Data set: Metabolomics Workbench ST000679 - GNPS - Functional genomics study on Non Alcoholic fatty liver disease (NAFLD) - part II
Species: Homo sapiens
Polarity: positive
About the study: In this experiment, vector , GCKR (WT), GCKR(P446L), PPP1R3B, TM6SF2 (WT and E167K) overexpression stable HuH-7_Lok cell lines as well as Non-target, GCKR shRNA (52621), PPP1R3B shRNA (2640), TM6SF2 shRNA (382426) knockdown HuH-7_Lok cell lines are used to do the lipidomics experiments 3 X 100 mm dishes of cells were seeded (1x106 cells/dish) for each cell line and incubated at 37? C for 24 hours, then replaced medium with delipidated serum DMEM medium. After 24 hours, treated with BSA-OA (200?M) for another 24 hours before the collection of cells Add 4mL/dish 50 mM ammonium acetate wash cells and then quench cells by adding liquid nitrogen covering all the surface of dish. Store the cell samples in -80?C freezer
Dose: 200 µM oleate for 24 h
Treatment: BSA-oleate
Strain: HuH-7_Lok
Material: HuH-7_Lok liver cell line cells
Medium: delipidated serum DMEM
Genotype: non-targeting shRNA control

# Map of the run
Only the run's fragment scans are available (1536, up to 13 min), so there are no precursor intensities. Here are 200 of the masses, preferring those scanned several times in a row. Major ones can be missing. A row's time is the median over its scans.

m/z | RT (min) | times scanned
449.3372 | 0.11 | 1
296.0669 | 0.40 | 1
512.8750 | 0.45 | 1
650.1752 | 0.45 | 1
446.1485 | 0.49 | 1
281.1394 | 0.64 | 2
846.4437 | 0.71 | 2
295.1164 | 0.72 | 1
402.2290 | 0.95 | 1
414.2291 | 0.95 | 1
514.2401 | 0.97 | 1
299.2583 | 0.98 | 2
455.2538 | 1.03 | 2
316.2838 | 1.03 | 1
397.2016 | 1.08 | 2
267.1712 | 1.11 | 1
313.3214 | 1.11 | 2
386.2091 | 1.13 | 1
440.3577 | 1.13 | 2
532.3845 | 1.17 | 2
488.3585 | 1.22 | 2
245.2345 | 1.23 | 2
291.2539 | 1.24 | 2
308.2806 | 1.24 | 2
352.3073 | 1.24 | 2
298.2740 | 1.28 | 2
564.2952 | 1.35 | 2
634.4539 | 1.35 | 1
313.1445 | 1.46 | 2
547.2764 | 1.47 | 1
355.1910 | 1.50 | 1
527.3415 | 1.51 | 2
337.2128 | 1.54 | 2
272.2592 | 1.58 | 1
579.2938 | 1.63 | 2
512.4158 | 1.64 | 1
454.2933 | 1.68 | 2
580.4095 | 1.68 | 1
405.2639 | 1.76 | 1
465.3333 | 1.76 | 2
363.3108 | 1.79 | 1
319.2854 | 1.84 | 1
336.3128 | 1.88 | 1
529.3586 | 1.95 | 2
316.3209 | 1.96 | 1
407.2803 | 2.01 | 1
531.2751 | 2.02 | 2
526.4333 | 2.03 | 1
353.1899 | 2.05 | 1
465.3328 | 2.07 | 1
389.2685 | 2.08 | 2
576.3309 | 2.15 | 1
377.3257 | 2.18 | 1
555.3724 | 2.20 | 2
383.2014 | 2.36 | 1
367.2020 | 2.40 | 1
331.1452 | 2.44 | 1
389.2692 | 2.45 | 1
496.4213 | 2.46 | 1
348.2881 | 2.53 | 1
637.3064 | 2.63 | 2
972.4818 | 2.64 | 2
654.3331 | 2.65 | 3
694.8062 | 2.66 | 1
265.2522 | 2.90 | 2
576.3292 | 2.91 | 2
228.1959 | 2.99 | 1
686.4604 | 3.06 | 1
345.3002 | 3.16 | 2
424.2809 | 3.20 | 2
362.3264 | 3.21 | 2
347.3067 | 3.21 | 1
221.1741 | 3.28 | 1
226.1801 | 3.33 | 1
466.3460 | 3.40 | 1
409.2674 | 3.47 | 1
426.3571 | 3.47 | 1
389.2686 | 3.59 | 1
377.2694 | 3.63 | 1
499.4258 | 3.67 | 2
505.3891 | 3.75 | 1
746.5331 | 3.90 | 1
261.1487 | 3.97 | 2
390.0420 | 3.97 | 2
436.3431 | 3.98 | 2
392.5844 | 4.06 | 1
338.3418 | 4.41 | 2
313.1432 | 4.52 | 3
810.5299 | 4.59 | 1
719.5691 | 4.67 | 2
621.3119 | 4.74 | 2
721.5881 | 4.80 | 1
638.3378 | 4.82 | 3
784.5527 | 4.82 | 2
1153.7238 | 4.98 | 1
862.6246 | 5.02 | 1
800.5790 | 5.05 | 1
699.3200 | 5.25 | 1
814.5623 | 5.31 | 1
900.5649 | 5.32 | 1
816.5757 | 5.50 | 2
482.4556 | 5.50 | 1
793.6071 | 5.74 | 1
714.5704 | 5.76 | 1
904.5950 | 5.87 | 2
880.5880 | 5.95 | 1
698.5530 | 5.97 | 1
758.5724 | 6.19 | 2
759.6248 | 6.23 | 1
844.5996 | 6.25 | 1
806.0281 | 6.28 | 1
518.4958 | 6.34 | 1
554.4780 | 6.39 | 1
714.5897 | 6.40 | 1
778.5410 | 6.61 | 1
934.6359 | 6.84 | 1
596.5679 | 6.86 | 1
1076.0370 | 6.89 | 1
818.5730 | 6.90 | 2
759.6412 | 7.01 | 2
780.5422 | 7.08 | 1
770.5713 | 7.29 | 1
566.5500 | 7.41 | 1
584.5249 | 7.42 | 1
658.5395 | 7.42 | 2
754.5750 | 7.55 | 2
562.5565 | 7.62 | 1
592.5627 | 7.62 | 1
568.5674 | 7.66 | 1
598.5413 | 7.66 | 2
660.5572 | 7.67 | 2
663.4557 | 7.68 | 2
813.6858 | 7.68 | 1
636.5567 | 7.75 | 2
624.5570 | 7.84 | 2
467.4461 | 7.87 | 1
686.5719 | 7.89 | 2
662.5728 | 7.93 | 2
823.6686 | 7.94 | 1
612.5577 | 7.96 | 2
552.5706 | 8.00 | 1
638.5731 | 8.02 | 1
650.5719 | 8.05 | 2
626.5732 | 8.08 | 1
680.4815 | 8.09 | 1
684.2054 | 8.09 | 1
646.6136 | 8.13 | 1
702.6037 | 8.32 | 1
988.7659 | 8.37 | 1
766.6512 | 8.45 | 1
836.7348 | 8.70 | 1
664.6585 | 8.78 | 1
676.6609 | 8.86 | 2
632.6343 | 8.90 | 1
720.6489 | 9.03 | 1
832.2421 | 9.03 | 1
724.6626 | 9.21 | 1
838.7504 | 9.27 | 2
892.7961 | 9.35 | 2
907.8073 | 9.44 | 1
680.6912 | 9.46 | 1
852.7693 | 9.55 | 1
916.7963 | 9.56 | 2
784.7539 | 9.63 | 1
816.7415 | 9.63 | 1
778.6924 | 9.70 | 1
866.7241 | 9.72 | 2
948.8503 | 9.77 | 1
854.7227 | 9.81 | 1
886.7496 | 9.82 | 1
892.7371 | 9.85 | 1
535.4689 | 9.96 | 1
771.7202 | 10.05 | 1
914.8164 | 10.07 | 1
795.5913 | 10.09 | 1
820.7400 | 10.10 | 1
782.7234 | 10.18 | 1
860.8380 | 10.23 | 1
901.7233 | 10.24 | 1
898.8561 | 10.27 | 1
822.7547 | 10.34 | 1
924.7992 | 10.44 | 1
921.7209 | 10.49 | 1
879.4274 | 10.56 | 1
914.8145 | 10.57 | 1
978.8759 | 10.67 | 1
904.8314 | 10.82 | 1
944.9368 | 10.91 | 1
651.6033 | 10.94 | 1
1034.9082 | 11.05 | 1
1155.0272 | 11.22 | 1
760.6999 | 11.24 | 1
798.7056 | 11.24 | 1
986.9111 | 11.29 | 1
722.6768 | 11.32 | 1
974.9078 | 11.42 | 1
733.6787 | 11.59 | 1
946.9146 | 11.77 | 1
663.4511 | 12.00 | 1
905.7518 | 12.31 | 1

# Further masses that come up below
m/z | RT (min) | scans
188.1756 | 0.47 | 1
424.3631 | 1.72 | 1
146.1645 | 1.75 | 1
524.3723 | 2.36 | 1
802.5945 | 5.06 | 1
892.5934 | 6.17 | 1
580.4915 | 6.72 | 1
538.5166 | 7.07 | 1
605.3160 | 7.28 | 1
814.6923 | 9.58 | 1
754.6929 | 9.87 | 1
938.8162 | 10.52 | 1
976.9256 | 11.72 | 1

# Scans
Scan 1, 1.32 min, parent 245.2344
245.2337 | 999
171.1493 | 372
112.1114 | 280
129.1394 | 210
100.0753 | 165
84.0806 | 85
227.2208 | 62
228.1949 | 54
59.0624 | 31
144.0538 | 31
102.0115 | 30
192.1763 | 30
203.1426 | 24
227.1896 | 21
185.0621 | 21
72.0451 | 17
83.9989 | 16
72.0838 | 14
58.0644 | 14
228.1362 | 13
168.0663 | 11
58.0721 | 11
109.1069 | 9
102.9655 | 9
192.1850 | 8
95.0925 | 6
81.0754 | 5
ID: [M+H]+, C12H28N4O, CC(O)=NCCCNCCCCNCCCN, N1-acetylspermine [level 2].
Peak formulas, by exact mass: 58.0644 = C3H8N+ | 72.0451 = C3H6NO+ | 84.0806 = C5H10N+ | 100.0753 = C5H10NO+ (*CCCN=C(C)O) | 112.1114 = C7H14N+ | 129.1394 = C7H17N2+ (*CCCCNCCCN) | 171.1493 = C9H19N2O+ (*CCCCNCCCN=C(C)O) | 245.2337 = precursor

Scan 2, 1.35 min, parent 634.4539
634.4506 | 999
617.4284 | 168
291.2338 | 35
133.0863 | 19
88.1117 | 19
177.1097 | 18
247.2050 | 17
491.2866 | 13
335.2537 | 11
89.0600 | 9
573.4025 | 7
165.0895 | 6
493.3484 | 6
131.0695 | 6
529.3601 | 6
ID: [M+NH4]+ of C33H60O10; best candidate, uncertain: Nonoxynol-9, CCCCCCCCCc1ccc(OCCOCCOCCOCCOCCOCCOCCOCCOCCO)cc1. Estimated probability 0.65. Class: Phenol ethers.
Candidates for C33H60O10 [M+NH4]+, with the chance of each: Nonoxynol-9, CCCCCCCCCc1ccc(OCCOCCOCCOCCOCCOCCOCCOCCOCCO)cc1, p=0.65 | CCC(C)CCC(CC)c1ccc(OCCOCCOCCOCCOCCOCCOCCOCCOCCO)cc1, p=0.07 | CCC(C)CC(C)(CC)c1ccc(OCCOCCOCCOCCOCCOCCOCCOCCOCCO)cc1, p=0.06 | CCCCCCC(C)(C)c1ccc(OCCOCCOCCOCCOCCOCCOCCOCCOCCO)cc1, p=0.04 | none of these, p=0.18
Peak formulas, by exact mass: 89.0600 = C4H9O2+ | 133.0863 = C6H13O3+ | 247.2050 = C17H27O+ | 291.2338 = C19H31O2+ | 491.2866 = C24H43O10+ | 573.4025 = C31H57O9+ | 617.4284 = C33H61O10+ | 634.4506 = precursor

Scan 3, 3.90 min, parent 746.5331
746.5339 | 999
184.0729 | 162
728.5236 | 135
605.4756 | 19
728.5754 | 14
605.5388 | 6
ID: Tentatively the lipid PC 32:2;O (C40H76NO9P, [M+H]+). Estimated probability 0.57.
Peak formulas, by exact mass: 184.0729 = C5H15NO4P+ | 605.4756 = C37H65O6+ | 728.5236 = C40H75NO8P+ | 746.5339 = precursor

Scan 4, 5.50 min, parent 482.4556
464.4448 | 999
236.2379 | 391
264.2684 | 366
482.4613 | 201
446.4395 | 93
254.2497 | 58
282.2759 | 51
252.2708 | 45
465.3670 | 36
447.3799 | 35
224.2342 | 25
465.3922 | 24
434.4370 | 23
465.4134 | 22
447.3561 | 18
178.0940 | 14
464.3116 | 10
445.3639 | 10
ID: Tentatively the lipid Cer 30:1;O2 (C30H59NO3, [M+H]+). Estimated probability 0.62.
Peak formulas, by exact mass: 236.2379 = C16H30N+ | 254.2497 = C16H32NO+ | 264.2684 = C18H34N+ | 464.4448 = C30H58NO2+ | 482.4613 = precursor

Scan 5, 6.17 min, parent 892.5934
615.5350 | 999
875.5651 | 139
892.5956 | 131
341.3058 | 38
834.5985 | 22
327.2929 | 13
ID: Level 3: PI 37:3 | C46H83O13P | [M+NH4]+.
Peak formulas, by exact mass: 615.5350 = C40H71O4+ | 875.5651 = C46H84O13P+ | 892.5956 = precursor

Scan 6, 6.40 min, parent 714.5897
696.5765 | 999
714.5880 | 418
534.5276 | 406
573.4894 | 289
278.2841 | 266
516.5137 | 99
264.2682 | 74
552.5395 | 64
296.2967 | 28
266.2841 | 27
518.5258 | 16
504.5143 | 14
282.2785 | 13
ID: Tentatively the lipid HexCer 35:1;O2 (C41H79NO8, [M+H]+). Estimated probability 0.59.
Peak formulas, by exact mass: 264.2682 = C18H34N+ | 278.2841 = C19H36N+ | 516.5137 = C35H66NO+ | 534.5276 = C35H68NO2+ | 552.5395 = C35H70NO3+ | 696.5765 = C41H78NO7+ | 714.5880 = precursor

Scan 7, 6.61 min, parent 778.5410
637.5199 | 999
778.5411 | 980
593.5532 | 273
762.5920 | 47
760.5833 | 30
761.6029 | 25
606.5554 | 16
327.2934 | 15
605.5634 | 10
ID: phosphatidylethanolamine; PE 39:6; C44H76NO8P; [M+H]+.
Peak formulas, by exact mass: 593.5532 = C38H73O4+ | 637.5199 = C42H69O4+ | 778.5411 = precursor

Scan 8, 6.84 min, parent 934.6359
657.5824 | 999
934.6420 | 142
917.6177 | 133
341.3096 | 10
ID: Tentatively the lipid PI 40:3 (C49H89O13P, [M+NH4]+). Estimated probability 0.68.
Peak formulas, by exact mass: 657.5824 = C43H77O4+ | 917.6177 = C49H90O13P+ | 934.6420 = precursor

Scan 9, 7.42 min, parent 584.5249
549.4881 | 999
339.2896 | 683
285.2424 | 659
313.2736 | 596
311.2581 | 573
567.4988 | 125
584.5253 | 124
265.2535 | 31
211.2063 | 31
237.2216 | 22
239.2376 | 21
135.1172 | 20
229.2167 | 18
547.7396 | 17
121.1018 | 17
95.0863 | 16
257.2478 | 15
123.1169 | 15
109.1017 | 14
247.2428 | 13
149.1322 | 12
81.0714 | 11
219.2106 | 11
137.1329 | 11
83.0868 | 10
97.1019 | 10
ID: Level 3: DG 32:1 | C35H66O5 | [M+NH4]+.
Peak formulas, by exact mass: 285.2424 = C17H33O3+ | 311.2581 = C19H35O3+ | 313.2736 = C19H37O3+ | 339.2896 = C21H39O3+ | 549.4881 = C35H65O4+ | 567.4988 = C35H67O5+ | 584.5253 = precursor

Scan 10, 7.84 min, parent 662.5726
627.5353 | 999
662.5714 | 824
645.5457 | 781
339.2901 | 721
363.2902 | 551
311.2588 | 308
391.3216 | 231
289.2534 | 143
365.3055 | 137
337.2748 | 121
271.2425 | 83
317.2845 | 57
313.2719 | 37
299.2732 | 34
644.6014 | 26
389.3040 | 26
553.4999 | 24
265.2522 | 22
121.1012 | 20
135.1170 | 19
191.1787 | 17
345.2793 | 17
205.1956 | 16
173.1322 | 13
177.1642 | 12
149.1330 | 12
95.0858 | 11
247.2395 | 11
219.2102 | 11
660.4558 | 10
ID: Lipid: DG 38:4 (C41H72O5, [M+NH4]+). Sum composition; the individual chains are not resolved.
Peak formulas, by exact mass: 271.2425 = C20H31+ | 289.2534 = C20H33O+ | 311.2588 = C19H35O3+ | 317.2845 = C22H37O+ | 337.2748 = C21H37O3+ | 339.2901 = C21H39O3+ | 363.2902 = C23H39O3+ | 365.3055 = C23H41O3+ | 391.3216 = C25H43O3+ | 627.5353 = C41H71O4+ | 645.5457 = C41H73O5+ | 662.5714 = precursor

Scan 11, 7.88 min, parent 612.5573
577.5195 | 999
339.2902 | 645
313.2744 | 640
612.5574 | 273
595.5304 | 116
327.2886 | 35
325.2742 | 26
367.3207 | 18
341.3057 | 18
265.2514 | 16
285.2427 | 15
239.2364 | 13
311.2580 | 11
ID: DG 16:0_18:1, C37H70O5, [M+NH4]+; diacylglycerol by its class-specific fragments. Chain lengths come from the fragments; sn-positions and double-bond positions are open.
Peak formulas, by exact mass: 313.2744 = C19H37O3+ | 339.2902 = C21H39O3+ | 577.5195 = C37H69O4+ | 595.5304 = C37H71O5+ | 612.5574 = precursor

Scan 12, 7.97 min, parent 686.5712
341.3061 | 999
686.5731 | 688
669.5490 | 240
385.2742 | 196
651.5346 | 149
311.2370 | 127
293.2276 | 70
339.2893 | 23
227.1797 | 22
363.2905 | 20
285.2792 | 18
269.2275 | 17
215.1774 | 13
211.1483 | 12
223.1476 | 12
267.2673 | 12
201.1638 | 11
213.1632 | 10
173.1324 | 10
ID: Lipid: DG 18:0_22:6 (C43H72O5, [M+NH4]+).
Peak formulas, by exact mass: 293.2276 = C22H29+ | 311.2370 = C22H31O+ | 341.3061 = C21H41O3+ | 385.2742 = C25H37O3+ | 651.5346 = C43H71O4+ | 669.5490 = C43H73O5+ | 686.5731 = precursor

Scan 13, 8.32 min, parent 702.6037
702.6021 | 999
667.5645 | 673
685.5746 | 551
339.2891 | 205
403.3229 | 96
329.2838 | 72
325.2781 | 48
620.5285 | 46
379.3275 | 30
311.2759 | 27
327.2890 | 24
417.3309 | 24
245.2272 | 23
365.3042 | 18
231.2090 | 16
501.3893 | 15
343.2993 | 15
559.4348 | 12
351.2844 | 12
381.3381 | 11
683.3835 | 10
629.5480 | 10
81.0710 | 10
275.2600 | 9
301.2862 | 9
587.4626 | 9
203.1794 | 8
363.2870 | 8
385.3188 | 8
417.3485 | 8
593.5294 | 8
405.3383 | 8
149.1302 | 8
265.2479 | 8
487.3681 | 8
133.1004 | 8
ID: DG 18:1_23:4, C44H76O5, [M+NH4]+; diacylglycerol by its class-specific fragments.
Peak formulas, by exact mass: 329.2838 = C23H37O+ | 339.2891 = C21H39O3+ | 403.3229 = C26H43O3+ | 620.5285 = C38H70NO5+ | 667.5645 = C44H75O4+ | 685.5746 = C44H77O5+ | 702.6021 = precursor

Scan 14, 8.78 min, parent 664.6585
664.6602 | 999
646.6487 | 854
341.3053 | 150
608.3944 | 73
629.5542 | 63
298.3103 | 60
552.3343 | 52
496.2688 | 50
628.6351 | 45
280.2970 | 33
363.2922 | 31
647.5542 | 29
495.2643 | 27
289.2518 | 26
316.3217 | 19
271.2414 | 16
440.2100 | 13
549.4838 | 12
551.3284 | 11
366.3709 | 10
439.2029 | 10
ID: Tentatively the lipid Cer 43:1;O2 (C43H85NO3, [M+H]+). Estimated probability 0.53.
Peak formulas, by exact mass: 298.3103 = C19H40NO+ | 341.3053 = C21H41O3+ | 628.6351 = C43H82NO+ | 646.6487 = C43H84NO2+ | 664.6602 = precursor

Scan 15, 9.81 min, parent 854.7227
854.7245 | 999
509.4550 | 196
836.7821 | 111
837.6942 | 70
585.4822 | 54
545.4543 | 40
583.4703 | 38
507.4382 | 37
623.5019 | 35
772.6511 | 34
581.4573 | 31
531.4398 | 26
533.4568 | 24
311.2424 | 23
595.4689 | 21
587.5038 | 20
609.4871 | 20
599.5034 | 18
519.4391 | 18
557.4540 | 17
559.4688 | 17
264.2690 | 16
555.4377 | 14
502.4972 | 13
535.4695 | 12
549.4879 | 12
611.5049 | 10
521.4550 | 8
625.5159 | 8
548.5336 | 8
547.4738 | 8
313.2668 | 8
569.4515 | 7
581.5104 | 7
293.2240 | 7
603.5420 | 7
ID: triacylglycerol; TG 51:6; C54H92O6; [M+NH4]+.
Peak formulas, by exact mass: 264.2690 = C18H34N+ | 502.4972 = C34H64NO+ | 507.4382 = C32H59O4+ | 509.4550 = C32H61O4+ | 519.4391 = C33H59O4+ | 521.4550 = C33H61O4+ | 531.4398 = C34H59O4+ | 533.4568 = C34H61O4+ | 535.4695 = C34H63O4+ | 545.4543 = C35H61O4+ | 549.4879 = C35H65O4+ | 555.4377 = C36H59O4+ | 557.4540 = C36H61O4+ | 559.4688 = C36H63O4+ | 581.4573 = C38H61O4+ | 583.4703 = C38H63O4+ | 587.5038 = C38H67O4+ | 595.4689 = C39H63O4+ | 599.5034 = C39H67O4+ | 609.4871 = C40H65O4+ | 611.5049 = C40H67O4+ | 623.5019 = C41H67O4+ | 625.5159 = C41H69O4+ | 772.6511 = C48H86NO6+ | 837.6942 = C54H93O6+ | 854.7245 = precursor

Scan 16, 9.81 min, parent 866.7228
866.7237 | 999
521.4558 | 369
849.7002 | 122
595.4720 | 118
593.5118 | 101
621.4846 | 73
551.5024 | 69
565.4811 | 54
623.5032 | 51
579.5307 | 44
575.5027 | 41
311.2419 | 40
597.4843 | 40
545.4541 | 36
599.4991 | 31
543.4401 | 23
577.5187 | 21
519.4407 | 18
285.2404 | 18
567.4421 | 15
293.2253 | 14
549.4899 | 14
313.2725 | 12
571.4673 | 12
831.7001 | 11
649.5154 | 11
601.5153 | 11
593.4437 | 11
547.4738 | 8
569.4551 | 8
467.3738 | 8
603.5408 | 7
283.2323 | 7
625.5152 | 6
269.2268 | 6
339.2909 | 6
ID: Level 3: TG 52:7 | C55H92O6 | [M+NH4]+.
Peak formulas, by exact mass: 519.4407 = C33H59O4+ | 521.4558 = C33H61O4+ | 543.4401 = C35H59O4+ | 545.4541 = C35H61O4+ | 551.5024 = C35H67O4+ | 565.4811 = C35H65O5+ | 567.4421 = C37H59O4+ | 575.5027 = C37H67O4+ | 577.5187 = C37H69O4+ | 593.5118 = C37H69O5+ | 595.4720 = C39H63O4+ | 597.4843 = C39H65O4+ | 621.4846 = C41H65O4+ | 623.5032 = C41H67O4+ | 849.7002 = C55H93O6+ | 866.7237 = precursor

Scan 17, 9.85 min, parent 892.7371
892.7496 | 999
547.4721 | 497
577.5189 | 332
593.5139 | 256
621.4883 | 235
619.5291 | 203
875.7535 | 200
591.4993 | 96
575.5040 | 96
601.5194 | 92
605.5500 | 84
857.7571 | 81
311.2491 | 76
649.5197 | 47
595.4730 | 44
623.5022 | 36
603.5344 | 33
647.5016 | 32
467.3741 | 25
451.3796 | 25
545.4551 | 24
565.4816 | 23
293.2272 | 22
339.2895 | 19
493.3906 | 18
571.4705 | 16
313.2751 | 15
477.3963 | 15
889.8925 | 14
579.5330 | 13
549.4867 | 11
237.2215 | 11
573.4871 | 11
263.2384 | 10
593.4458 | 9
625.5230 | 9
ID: Lipid: TG 54:8 (C57H94O6, [M+NH4]+). Only the total of carbons and double bonds is known.
Peak formulas, by exact mass: 293.2272 = C22H29+ | 451.3796 = C28H51O4+ | 467.3741 = C28H51O5+ | 545.4551 = C35H61O4+ | 547.4721 = C35H63O4+ | 565.4816 = C35H65O5+ | 575.5040 = C37H67O4+ | 577.5189 = C37H69O4+ | 591.4993 = C37H67O5+ | 593.5139 = C37H69O5+ | 595.4730 = C39H63O4+ | 601.5194 = C39H69O4+ | 603.5344 = C39H71O4+ | 605.5500 = C39H73O4+ | 619.5291 = C39H71O5+ | 621.4883 = C41H65O4+ | 623.5022 = C41H67O4+ | 647.5016 = C43H67O4+ | 649.5197 = C43H69O4+ | 892.7496 = precursor

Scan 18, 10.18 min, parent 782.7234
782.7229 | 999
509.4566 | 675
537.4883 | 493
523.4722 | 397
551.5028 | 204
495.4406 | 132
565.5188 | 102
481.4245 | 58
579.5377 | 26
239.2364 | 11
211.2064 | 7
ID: triacylglycerol; TG 45:0; C48H92O6; [M+NH4]+.
Peak formulas, by exact mass: 481.4245 = C30H57O4+ | 495.4406 = C31H59O4+ | 509.4566 = C32H61O4+ | 523.4722 = C33H63O4+ | 537.4883 = C34H65O4+ | 551.5028 = C35H67O4+ | 565.5188 = C36H69O4+ | 782.7229 = precursor

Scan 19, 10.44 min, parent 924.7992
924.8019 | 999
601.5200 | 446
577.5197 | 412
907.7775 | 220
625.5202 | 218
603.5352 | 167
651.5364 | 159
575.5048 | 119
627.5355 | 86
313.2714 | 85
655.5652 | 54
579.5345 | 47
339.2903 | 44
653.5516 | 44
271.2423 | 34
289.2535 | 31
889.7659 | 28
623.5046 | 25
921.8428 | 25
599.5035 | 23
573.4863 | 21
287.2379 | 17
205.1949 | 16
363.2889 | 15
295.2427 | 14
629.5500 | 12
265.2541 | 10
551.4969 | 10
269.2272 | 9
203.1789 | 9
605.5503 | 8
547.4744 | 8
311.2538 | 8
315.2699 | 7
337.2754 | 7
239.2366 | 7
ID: Lipid: TG 56:6 (C59H102O6, [M+NH4]+). Sum composition; the individual chains are not resolved.
Peak formulas, by exact mass: 271.2423 = C20H31+ | 289.2535 = C20H33O+ | 339.2903 = C21H39O3+ | 573.4863 = C37H65O4+ | 575.5048 = C37H67O4+ | 577.5197 = C37H69O4+ | 579.5345 = C37H71O4+ | 599.5035 = C39H67O4+ | 601.5200 = C39H69O4+ | 603.5352 = C39H71O4+ | 623.5046 = C41H67O4+ | 625.5202 = C41H69O4+ | 627.5355 = C41H71O4+ | 651.5364 = C43H71O4+ | 653.5516 = C43H73O4+ | 655.5652 = C43H75O4+ | 889.7659 = C59H101O5+ | 907.7775 = C59H103O6+ | 924.8019 = precursor

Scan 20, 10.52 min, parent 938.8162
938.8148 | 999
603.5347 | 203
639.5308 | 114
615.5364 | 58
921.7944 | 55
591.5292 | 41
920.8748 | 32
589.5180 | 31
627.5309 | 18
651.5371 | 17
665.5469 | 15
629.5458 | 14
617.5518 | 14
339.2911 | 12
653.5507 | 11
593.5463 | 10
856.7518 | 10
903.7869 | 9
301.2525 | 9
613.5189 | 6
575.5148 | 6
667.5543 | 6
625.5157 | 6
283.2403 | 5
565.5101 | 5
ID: [M+NH4]+ of TG 57:6, C60H104O6 (rule-based lipid annotation).
Peak formulas, by exact mass: 301.2525 = C21H33O+ | 339.2911 = C21H39O3+ | 589.5180 = C38H69O4+ | 603.5347 = C39H71O4+ | 615.5364 = C40H71O4+ | 617.5518 = C40H73O4+ | 627.5309 = C41H71O4+ | 639.5308 = C42H71O4+ | 651.5371 = C43H71O4+ | 653.5507 = C43H73O4+ | 665.5469 = C44H73O4+ | 856.7518 = C58H98NO3+ | 903.7869 = C60H103O5+ | 921.7944 = C60H105O6+ | 938.8148 = precursor

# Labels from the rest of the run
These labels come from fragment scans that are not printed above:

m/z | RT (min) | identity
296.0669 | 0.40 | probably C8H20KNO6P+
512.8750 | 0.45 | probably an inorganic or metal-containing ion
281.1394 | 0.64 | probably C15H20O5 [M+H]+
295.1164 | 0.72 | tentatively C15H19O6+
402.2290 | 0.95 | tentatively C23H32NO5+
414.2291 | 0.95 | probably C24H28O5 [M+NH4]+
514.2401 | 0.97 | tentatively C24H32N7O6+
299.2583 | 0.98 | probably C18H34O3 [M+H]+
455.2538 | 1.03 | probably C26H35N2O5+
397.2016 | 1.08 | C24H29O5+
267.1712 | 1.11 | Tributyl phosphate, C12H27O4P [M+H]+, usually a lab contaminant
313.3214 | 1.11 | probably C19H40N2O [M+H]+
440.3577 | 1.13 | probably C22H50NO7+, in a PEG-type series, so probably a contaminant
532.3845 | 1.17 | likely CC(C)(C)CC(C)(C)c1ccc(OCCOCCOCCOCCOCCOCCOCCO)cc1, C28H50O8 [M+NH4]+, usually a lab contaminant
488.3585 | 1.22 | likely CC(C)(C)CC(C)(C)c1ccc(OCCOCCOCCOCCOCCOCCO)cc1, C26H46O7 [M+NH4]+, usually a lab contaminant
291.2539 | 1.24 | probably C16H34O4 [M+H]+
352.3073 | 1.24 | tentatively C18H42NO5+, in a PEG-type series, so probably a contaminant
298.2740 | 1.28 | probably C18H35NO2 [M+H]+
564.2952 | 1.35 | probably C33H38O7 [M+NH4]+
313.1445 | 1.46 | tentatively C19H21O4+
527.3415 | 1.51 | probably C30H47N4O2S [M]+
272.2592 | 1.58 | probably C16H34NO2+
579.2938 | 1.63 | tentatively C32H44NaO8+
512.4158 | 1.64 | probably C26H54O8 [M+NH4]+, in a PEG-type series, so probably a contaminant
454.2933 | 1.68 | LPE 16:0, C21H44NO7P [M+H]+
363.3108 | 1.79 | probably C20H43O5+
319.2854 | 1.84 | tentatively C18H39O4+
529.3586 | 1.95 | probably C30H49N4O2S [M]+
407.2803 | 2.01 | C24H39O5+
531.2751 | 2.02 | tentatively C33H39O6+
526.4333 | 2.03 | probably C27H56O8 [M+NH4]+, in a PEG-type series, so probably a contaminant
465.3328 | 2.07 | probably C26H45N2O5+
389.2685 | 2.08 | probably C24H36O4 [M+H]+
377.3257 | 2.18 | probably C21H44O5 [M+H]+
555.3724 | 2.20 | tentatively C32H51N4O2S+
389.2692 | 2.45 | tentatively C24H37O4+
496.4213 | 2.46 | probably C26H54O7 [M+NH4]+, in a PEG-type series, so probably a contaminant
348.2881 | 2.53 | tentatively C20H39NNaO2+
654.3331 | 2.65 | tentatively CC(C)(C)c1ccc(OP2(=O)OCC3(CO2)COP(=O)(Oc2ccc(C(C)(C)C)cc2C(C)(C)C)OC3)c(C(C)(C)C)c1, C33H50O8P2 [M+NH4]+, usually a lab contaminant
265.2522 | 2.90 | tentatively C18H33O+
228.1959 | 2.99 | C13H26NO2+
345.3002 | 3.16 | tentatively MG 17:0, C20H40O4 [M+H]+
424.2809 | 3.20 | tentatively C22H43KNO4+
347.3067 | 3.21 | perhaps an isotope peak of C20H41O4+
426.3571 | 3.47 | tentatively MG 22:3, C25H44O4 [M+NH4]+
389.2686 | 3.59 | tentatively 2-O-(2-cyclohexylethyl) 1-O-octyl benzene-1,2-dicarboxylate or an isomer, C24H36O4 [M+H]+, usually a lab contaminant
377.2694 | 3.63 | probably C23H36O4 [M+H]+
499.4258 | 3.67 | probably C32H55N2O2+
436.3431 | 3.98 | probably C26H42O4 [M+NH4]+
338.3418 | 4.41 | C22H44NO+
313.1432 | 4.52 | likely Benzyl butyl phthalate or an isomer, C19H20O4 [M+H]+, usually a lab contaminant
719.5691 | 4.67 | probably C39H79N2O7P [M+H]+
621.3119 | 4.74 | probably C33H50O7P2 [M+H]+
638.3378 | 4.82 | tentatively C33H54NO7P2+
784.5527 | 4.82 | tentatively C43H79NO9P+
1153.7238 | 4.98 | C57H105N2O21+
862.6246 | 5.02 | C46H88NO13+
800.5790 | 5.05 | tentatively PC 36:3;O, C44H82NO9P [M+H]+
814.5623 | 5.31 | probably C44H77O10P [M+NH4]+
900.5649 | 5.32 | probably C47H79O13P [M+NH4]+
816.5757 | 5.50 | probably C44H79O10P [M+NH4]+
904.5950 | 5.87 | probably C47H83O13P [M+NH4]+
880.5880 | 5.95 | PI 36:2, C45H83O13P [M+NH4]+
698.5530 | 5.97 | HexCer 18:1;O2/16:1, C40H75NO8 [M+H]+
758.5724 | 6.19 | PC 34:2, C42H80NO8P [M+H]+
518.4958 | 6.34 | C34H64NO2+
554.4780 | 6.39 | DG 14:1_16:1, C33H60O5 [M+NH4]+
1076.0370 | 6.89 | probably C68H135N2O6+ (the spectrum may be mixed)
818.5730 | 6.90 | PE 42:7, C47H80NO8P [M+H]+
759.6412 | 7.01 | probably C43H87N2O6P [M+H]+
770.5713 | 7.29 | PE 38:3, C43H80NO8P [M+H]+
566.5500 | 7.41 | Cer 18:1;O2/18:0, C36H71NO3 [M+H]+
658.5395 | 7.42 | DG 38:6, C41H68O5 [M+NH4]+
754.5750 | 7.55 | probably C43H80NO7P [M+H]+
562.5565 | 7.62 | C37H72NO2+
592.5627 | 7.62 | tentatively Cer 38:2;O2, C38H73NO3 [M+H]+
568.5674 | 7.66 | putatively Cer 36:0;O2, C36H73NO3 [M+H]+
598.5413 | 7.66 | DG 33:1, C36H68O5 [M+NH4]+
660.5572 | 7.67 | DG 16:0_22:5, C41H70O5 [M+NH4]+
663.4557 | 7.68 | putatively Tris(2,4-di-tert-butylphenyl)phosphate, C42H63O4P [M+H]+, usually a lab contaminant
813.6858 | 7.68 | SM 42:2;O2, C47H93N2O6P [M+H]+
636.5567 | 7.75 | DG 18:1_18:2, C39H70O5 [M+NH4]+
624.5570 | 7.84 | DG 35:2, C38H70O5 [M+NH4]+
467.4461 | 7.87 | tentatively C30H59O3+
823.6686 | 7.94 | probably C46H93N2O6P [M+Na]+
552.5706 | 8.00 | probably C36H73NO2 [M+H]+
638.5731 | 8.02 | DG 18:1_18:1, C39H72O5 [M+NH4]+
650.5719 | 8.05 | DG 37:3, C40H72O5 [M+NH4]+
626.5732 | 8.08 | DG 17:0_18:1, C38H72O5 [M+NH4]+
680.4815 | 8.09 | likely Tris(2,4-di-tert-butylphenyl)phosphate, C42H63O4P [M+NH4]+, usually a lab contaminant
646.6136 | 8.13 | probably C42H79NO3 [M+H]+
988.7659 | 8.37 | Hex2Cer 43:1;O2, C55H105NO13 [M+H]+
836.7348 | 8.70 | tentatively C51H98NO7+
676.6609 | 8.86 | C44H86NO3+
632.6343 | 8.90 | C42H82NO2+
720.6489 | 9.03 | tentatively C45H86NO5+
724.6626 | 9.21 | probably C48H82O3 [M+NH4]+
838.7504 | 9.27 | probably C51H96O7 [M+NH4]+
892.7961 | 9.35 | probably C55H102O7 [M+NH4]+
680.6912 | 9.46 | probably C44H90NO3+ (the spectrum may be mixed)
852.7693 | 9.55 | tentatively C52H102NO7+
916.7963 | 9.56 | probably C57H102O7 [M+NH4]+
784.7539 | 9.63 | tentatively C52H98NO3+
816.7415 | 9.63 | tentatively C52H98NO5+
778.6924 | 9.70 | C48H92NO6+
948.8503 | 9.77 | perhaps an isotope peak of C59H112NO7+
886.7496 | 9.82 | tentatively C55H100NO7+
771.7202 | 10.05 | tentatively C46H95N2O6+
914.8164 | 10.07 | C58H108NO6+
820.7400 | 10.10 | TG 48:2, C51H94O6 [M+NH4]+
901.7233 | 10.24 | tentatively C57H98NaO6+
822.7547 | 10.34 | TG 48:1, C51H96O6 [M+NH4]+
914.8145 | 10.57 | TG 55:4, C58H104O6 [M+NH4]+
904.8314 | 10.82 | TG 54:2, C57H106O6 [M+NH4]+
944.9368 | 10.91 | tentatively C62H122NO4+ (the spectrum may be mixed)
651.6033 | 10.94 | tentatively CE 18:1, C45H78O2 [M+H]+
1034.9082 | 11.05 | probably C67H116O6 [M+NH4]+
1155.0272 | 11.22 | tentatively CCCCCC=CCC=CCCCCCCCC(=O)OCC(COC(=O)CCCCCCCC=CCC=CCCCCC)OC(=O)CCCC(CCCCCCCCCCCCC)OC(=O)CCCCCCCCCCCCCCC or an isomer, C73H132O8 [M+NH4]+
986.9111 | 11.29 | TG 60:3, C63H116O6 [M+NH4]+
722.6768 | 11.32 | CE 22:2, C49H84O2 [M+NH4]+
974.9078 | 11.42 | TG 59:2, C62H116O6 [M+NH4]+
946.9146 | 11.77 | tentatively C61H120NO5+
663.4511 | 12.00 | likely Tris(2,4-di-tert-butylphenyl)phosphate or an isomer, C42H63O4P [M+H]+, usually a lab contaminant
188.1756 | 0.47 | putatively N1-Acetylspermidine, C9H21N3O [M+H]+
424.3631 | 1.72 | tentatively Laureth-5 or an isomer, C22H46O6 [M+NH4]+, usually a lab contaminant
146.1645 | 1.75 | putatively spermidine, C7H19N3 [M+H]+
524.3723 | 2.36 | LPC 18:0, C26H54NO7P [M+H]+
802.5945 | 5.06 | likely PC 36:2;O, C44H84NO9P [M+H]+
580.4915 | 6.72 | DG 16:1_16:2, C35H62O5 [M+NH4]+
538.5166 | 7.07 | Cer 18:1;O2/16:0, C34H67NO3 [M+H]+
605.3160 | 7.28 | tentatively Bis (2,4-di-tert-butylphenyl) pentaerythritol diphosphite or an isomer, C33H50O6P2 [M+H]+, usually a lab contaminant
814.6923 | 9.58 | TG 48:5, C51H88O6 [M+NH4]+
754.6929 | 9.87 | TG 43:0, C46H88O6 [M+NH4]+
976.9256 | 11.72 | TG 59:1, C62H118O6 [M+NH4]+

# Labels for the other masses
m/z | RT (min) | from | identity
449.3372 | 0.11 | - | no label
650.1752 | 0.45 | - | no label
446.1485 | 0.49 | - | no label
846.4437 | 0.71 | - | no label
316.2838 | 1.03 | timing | probably [M+NH4]+ of the molecule that gives 299.2583 (C18H34O3)
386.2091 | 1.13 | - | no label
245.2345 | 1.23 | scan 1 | putatively N1-acetylspermine, C12H28N4O [M+H]+
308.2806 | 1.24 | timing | probably [M+NH4]+ of the molecule that gives 291.2539 (C16H34O4)
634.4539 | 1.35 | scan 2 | tentatively Nonoxynol-9, C33H60O10 [M+NH4]+, usually a lab contaminant
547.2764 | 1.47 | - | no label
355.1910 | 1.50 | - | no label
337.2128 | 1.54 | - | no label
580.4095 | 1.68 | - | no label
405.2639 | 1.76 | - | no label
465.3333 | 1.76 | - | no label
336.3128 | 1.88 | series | likely a PEG-type polymer or detergent, one of a series 44.026 Da apart in neutral mass
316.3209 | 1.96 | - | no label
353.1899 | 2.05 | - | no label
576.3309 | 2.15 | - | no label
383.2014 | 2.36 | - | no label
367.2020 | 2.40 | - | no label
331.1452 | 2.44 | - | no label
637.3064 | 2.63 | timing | probably [M+H]+ of the molecule that gives 654.3331 (C33H50O8P2), usually a lab contaminant
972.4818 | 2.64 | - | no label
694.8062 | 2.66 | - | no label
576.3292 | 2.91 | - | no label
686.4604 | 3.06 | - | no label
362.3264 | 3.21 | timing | probably [M+NH4]+ of the molecule that gives 345.3002 (tentatively MG 17:0)
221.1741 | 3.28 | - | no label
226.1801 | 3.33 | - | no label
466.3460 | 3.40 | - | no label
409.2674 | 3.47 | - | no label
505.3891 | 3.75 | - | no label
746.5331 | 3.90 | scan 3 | tentatively PC 32:2;O, C40H76NO9P [M+H]+
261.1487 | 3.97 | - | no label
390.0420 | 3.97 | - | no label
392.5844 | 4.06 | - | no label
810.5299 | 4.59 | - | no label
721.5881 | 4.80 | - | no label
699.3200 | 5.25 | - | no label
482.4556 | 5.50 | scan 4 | tentatively Cer 30:1;O2, C30H59NO3 [M+H]+
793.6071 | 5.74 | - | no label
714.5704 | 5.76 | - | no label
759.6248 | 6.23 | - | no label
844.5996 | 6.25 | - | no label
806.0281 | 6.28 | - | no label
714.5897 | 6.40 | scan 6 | tentatively HexCer 35:1;O2, C41H79NO8 [M+H]+
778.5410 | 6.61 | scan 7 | PE 39:6, C44H76NO8P [M+H]+
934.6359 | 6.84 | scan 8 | tentatively PI 40:3, C49H89O13P [M+NH4]+
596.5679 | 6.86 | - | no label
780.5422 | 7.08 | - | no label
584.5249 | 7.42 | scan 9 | DG 32:1, C35H66O5 [M+NH4]+
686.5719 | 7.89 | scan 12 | DG 18:0_22:6, C43H72O5 [M+NH4]+
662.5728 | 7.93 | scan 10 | DG 38:4, C41H72O5 [M+NH4]+
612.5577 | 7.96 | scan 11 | DG 16:0_18:1, C37H70O5 [M+NH4]+
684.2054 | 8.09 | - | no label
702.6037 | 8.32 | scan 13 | DG 18:1_23:4, C44H76O5 [M+NH4]+
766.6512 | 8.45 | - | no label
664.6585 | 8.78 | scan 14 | tentatively Cer 43:1;O2, C43H85NO3 [M+H]+
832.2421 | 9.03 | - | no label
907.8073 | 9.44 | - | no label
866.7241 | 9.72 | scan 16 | TG 52:7, C55H92O6 [M+NH4]+
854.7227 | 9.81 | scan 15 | TG 51:6, C54H92O6 [M+NH4]+
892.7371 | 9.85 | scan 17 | TG 54:8, C57H94O6 [M+NH4]+
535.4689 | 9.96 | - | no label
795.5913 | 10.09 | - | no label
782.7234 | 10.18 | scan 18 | TG 45:0, C48H92O6 [M+NH4]+
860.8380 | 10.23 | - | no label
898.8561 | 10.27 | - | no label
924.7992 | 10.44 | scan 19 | TG 56:6, C59H102O6 [M+NH4]+
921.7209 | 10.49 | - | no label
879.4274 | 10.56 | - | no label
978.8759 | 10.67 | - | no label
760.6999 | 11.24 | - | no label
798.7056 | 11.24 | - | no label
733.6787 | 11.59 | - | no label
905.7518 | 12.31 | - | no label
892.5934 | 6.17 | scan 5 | PI 37:3, C46H83O13P [M+NH4]+
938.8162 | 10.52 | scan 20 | TG 57:6, C60H104O6 [M+NH4]+

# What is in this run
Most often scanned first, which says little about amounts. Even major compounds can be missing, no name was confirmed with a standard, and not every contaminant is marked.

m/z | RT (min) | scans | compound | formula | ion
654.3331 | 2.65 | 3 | tentatively CC(C)(C)c1ccc(OP2(=O)OCC3(CO2)COP(=O)(Oc2ccc(C(C)(C)C)cc2C(C)(C)C)OC3)c(C(C)(C)C)c1, usually a lab contaminant | C33H50O8P2 | [M+NH4]+
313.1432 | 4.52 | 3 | likely Benzyl butyl phthalate or an isomer, usually a lab contaminant | C19H20O4 | [M+H]+
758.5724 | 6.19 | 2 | PC 34:2 | C42H80NO8P | [M+H]+
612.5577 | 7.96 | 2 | DG 16:0_18:1 | C37H70O5 | [M+NH4]+
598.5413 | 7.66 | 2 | DG 33:1 | C36H68O5 | [M+NH4]+
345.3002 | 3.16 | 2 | tentatively MG 17:0 | C20H40O4 | [M+H]+
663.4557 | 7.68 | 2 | putatively Tris(2,4-di-tert-butylphenyl)phosphate, usually a lab contaminant | C42H63O4P | [M+H]+
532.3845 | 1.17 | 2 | likely CC(C)(C)CC(C)(C)c1ccc(OCCOCCOCCOCCOCCOCCOCCO)cc1, usually a lab contaminant | C28H50O8 | [M+NH4]+
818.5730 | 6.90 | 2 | PE 42:7 | C47H80NO8P | [M+H]+
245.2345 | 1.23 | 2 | putatively N1-acetylspermine | C12H28N4O | [M+H]+
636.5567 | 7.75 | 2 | DG 18:1_18:2 | C39H70O5 | [M+NH4]+
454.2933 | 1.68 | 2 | LPE 16:0 | C21H44NO7P | [M+H]+
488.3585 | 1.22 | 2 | likely CC(C)(C)CC(C)(C)c1ccc(OCCOCCOCCOCCOCCOCCO)cc1, usually a lab contaminant | C26H46O7 | [M+NH4]+
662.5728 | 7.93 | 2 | DG 38:4 | C41H72O5 | [M+NH4]+
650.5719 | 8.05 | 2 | DG 37:3 | C40H72O5 | [M+NH4]+
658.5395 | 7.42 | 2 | DG 38:6 | C41H68O5 | [M+NH4]+
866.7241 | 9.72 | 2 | TG 52:7 | C55H92O6 | [M+NH4]+
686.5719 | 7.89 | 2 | DG 18:0_22:6 | C43H72O5 | [M+NH4]+
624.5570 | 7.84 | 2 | DG 35:2 | C38H70O5 | [M+NH4]+
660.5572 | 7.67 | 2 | DG 16:0_22:5 | C41H70O5 | [M+NH4]+
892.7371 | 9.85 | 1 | TG 54:8 | C57H94O6 | [M+NH4]+
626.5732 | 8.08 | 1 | DG 17:0_18:1 | C38H72O5 | [M+NH4]+
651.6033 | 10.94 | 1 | tentatively CE 18:1 | C45H78O2 | [M+H]+
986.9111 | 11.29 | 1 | TG 60:3 | C63H116O6 | [M+NH4]+
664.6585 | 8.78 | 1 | tentatively Cer 43:1;O2 | C43H85NO3 | [M+H]+
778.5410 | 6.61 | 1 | PE 39:6 | C44H76NO8P | [M+H]+
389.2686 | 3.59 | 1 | tentatively 2-O-(2-cyclohexylethyl) 1-O-octyl benzene-1,2-dicarboxylate or an isomer, usually a lab contaminant | C24H36O4 | [M+H]+
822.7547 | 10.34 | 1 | TG 48:1 | C51H96O6 | [M+NH4]+
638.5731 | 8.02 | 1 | DG 18:1_18:1 | C39H72O5 | [M+NH4]+
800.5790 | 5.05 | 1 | tentatively PC 36:3;O | C44H82NO9P | [M+H]+
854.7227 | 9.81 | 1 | TG 51:6 | C54H92O6 | [M+NH4]+
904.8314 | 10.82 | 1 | TG 54:2 | C57H106O6 | [M+NH4]+
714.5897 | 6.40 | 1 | tentatively HexCer 35:1;O2 | C41H79NO8 | [M+H]+
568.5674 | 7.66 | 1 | putatively Cer 36:0;O2 | C36H73NO3 | [M+H]+
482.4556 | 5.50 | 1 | tentatively Cer 30:1;O2 | C30H59NO3 | [M+H]+
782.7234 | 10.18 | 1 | TG 45:0 | C48H92O6 | [M+NH4]+
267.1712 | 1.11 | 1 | Tributyl phosphate, usually a lab contaminant | C12H27O4P | [M+H]+
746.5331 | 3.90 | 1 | tentatively PC 32:2;O | C40H76NO9P | [M+H]+
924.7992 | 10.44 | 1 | TG 56:6 | C59H102O6 | [M+NH4]+
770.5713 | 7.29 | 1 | PE 38:3 | C43H80NO8P | [M+H]+
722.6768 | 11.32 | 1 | CE 22:2 | C49H84O2 | [M+NH4]+
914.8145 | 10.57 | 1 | TG 55:4 | C58H104O6 | [M+NH4]+
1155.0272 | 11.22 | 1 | tentatively CCCCCC=CCC=CCCCCCCCC(=O)OCC(COC(=O)CCCCCCCC=CCC=CCCCCC)OC(=O)CCCC(CCCCCCCCCCCCC)OC(=O)CCCCCCCCCCCCCCC or an isomer | C73H132O8 | [M+NH4]+
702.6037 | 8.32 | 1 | DG 18:1_23:4 | C44H76O5 | [M+NH4]+
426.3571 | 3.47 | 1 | tentatively MG 22:3 | C25H44O4 | [M+NH4]+
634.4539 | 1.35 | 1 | tentatively Nonoxynol-9, usually a lab contaminant | C33H60O10 | [M+NH4]+
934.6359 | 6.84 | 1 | tentatively PI 40:3 | C49H89O13P | [M+NH4]+
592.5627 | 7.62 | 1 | tentatively Cer 38:2;O2 | C38H73NO3 | [M+H]+
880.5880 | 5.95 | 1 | PI 36:2 | C45H83O13P | [M+NH4]+
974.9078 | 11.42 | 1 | TG 59:2 | C62H116O6 | [M+NH4]+
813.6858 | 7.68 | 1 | SM 42:2;O2 | C47H93N2O6P | [M+H]+
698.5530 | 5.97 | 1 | HexCer 18:1;O2/16:1 | C40H75NO8 | [M+H]+
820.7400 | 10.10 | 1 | TG 48:2 | C51H94O6 | [M+NH4]+
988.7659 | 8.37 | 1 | Hex2Cer 43:1;O2 | C55H105NO13 | [M+H]+
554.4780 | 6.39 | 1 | DG 14:1_16:1 | C33H60O5 | [M+NH4]+
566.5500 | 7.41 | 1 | Cer 18:1;O2/18:0 | C36H71NO3 | [M+H]+
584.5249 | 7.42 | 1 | DG 32:1 | C35H66O5 | [M+NH4]+
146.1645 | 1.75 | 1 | putatively spermidine | C7H19N3 | [M+H]+
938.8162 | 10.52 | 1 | TG 57:6 | C60H104O6 | [M+NH4]+
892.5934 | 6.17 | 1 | PI 37:3 | C46H83O13P | [M+NH4]+
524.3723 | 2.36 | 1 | LPC 18:0 | C26H54NO7P | [M+H]+
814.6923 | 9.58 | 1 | TG 48:5 | C51H88O6 | [M+NH4]+
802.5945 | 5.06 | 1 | likely PC 36:2;O | C44H84NO9P | [M+H]+
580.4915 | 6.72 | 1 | DG 16:1_16:2 | C35H62O5 | [M+NH4]+
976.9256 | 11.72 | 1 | TG 59:1 | C62H118O6 | [M+NH4]+
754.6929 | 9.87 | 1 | TG 43:0 | C46H88O6 | [M+NH4]+
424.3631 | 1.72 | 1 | tentatively Laureth-5 or an isomer, usually a lab contaminant | C22H46O6 | [M+NH4]+
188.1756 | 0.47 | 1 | putatively N1-Acetylspermidine | C9H21N3O | [M+H]+
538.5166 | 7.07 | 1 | Cer 18:1;O2/16:0 | C34H67NO3 | [M+H]+
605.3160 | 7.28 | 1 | tentatively Bis (2,4-di-tert-butylphenyl) pentaerythritol diphosphite or an isomer, usually a lab contaminant | C33H50O6P2 | [M+H]+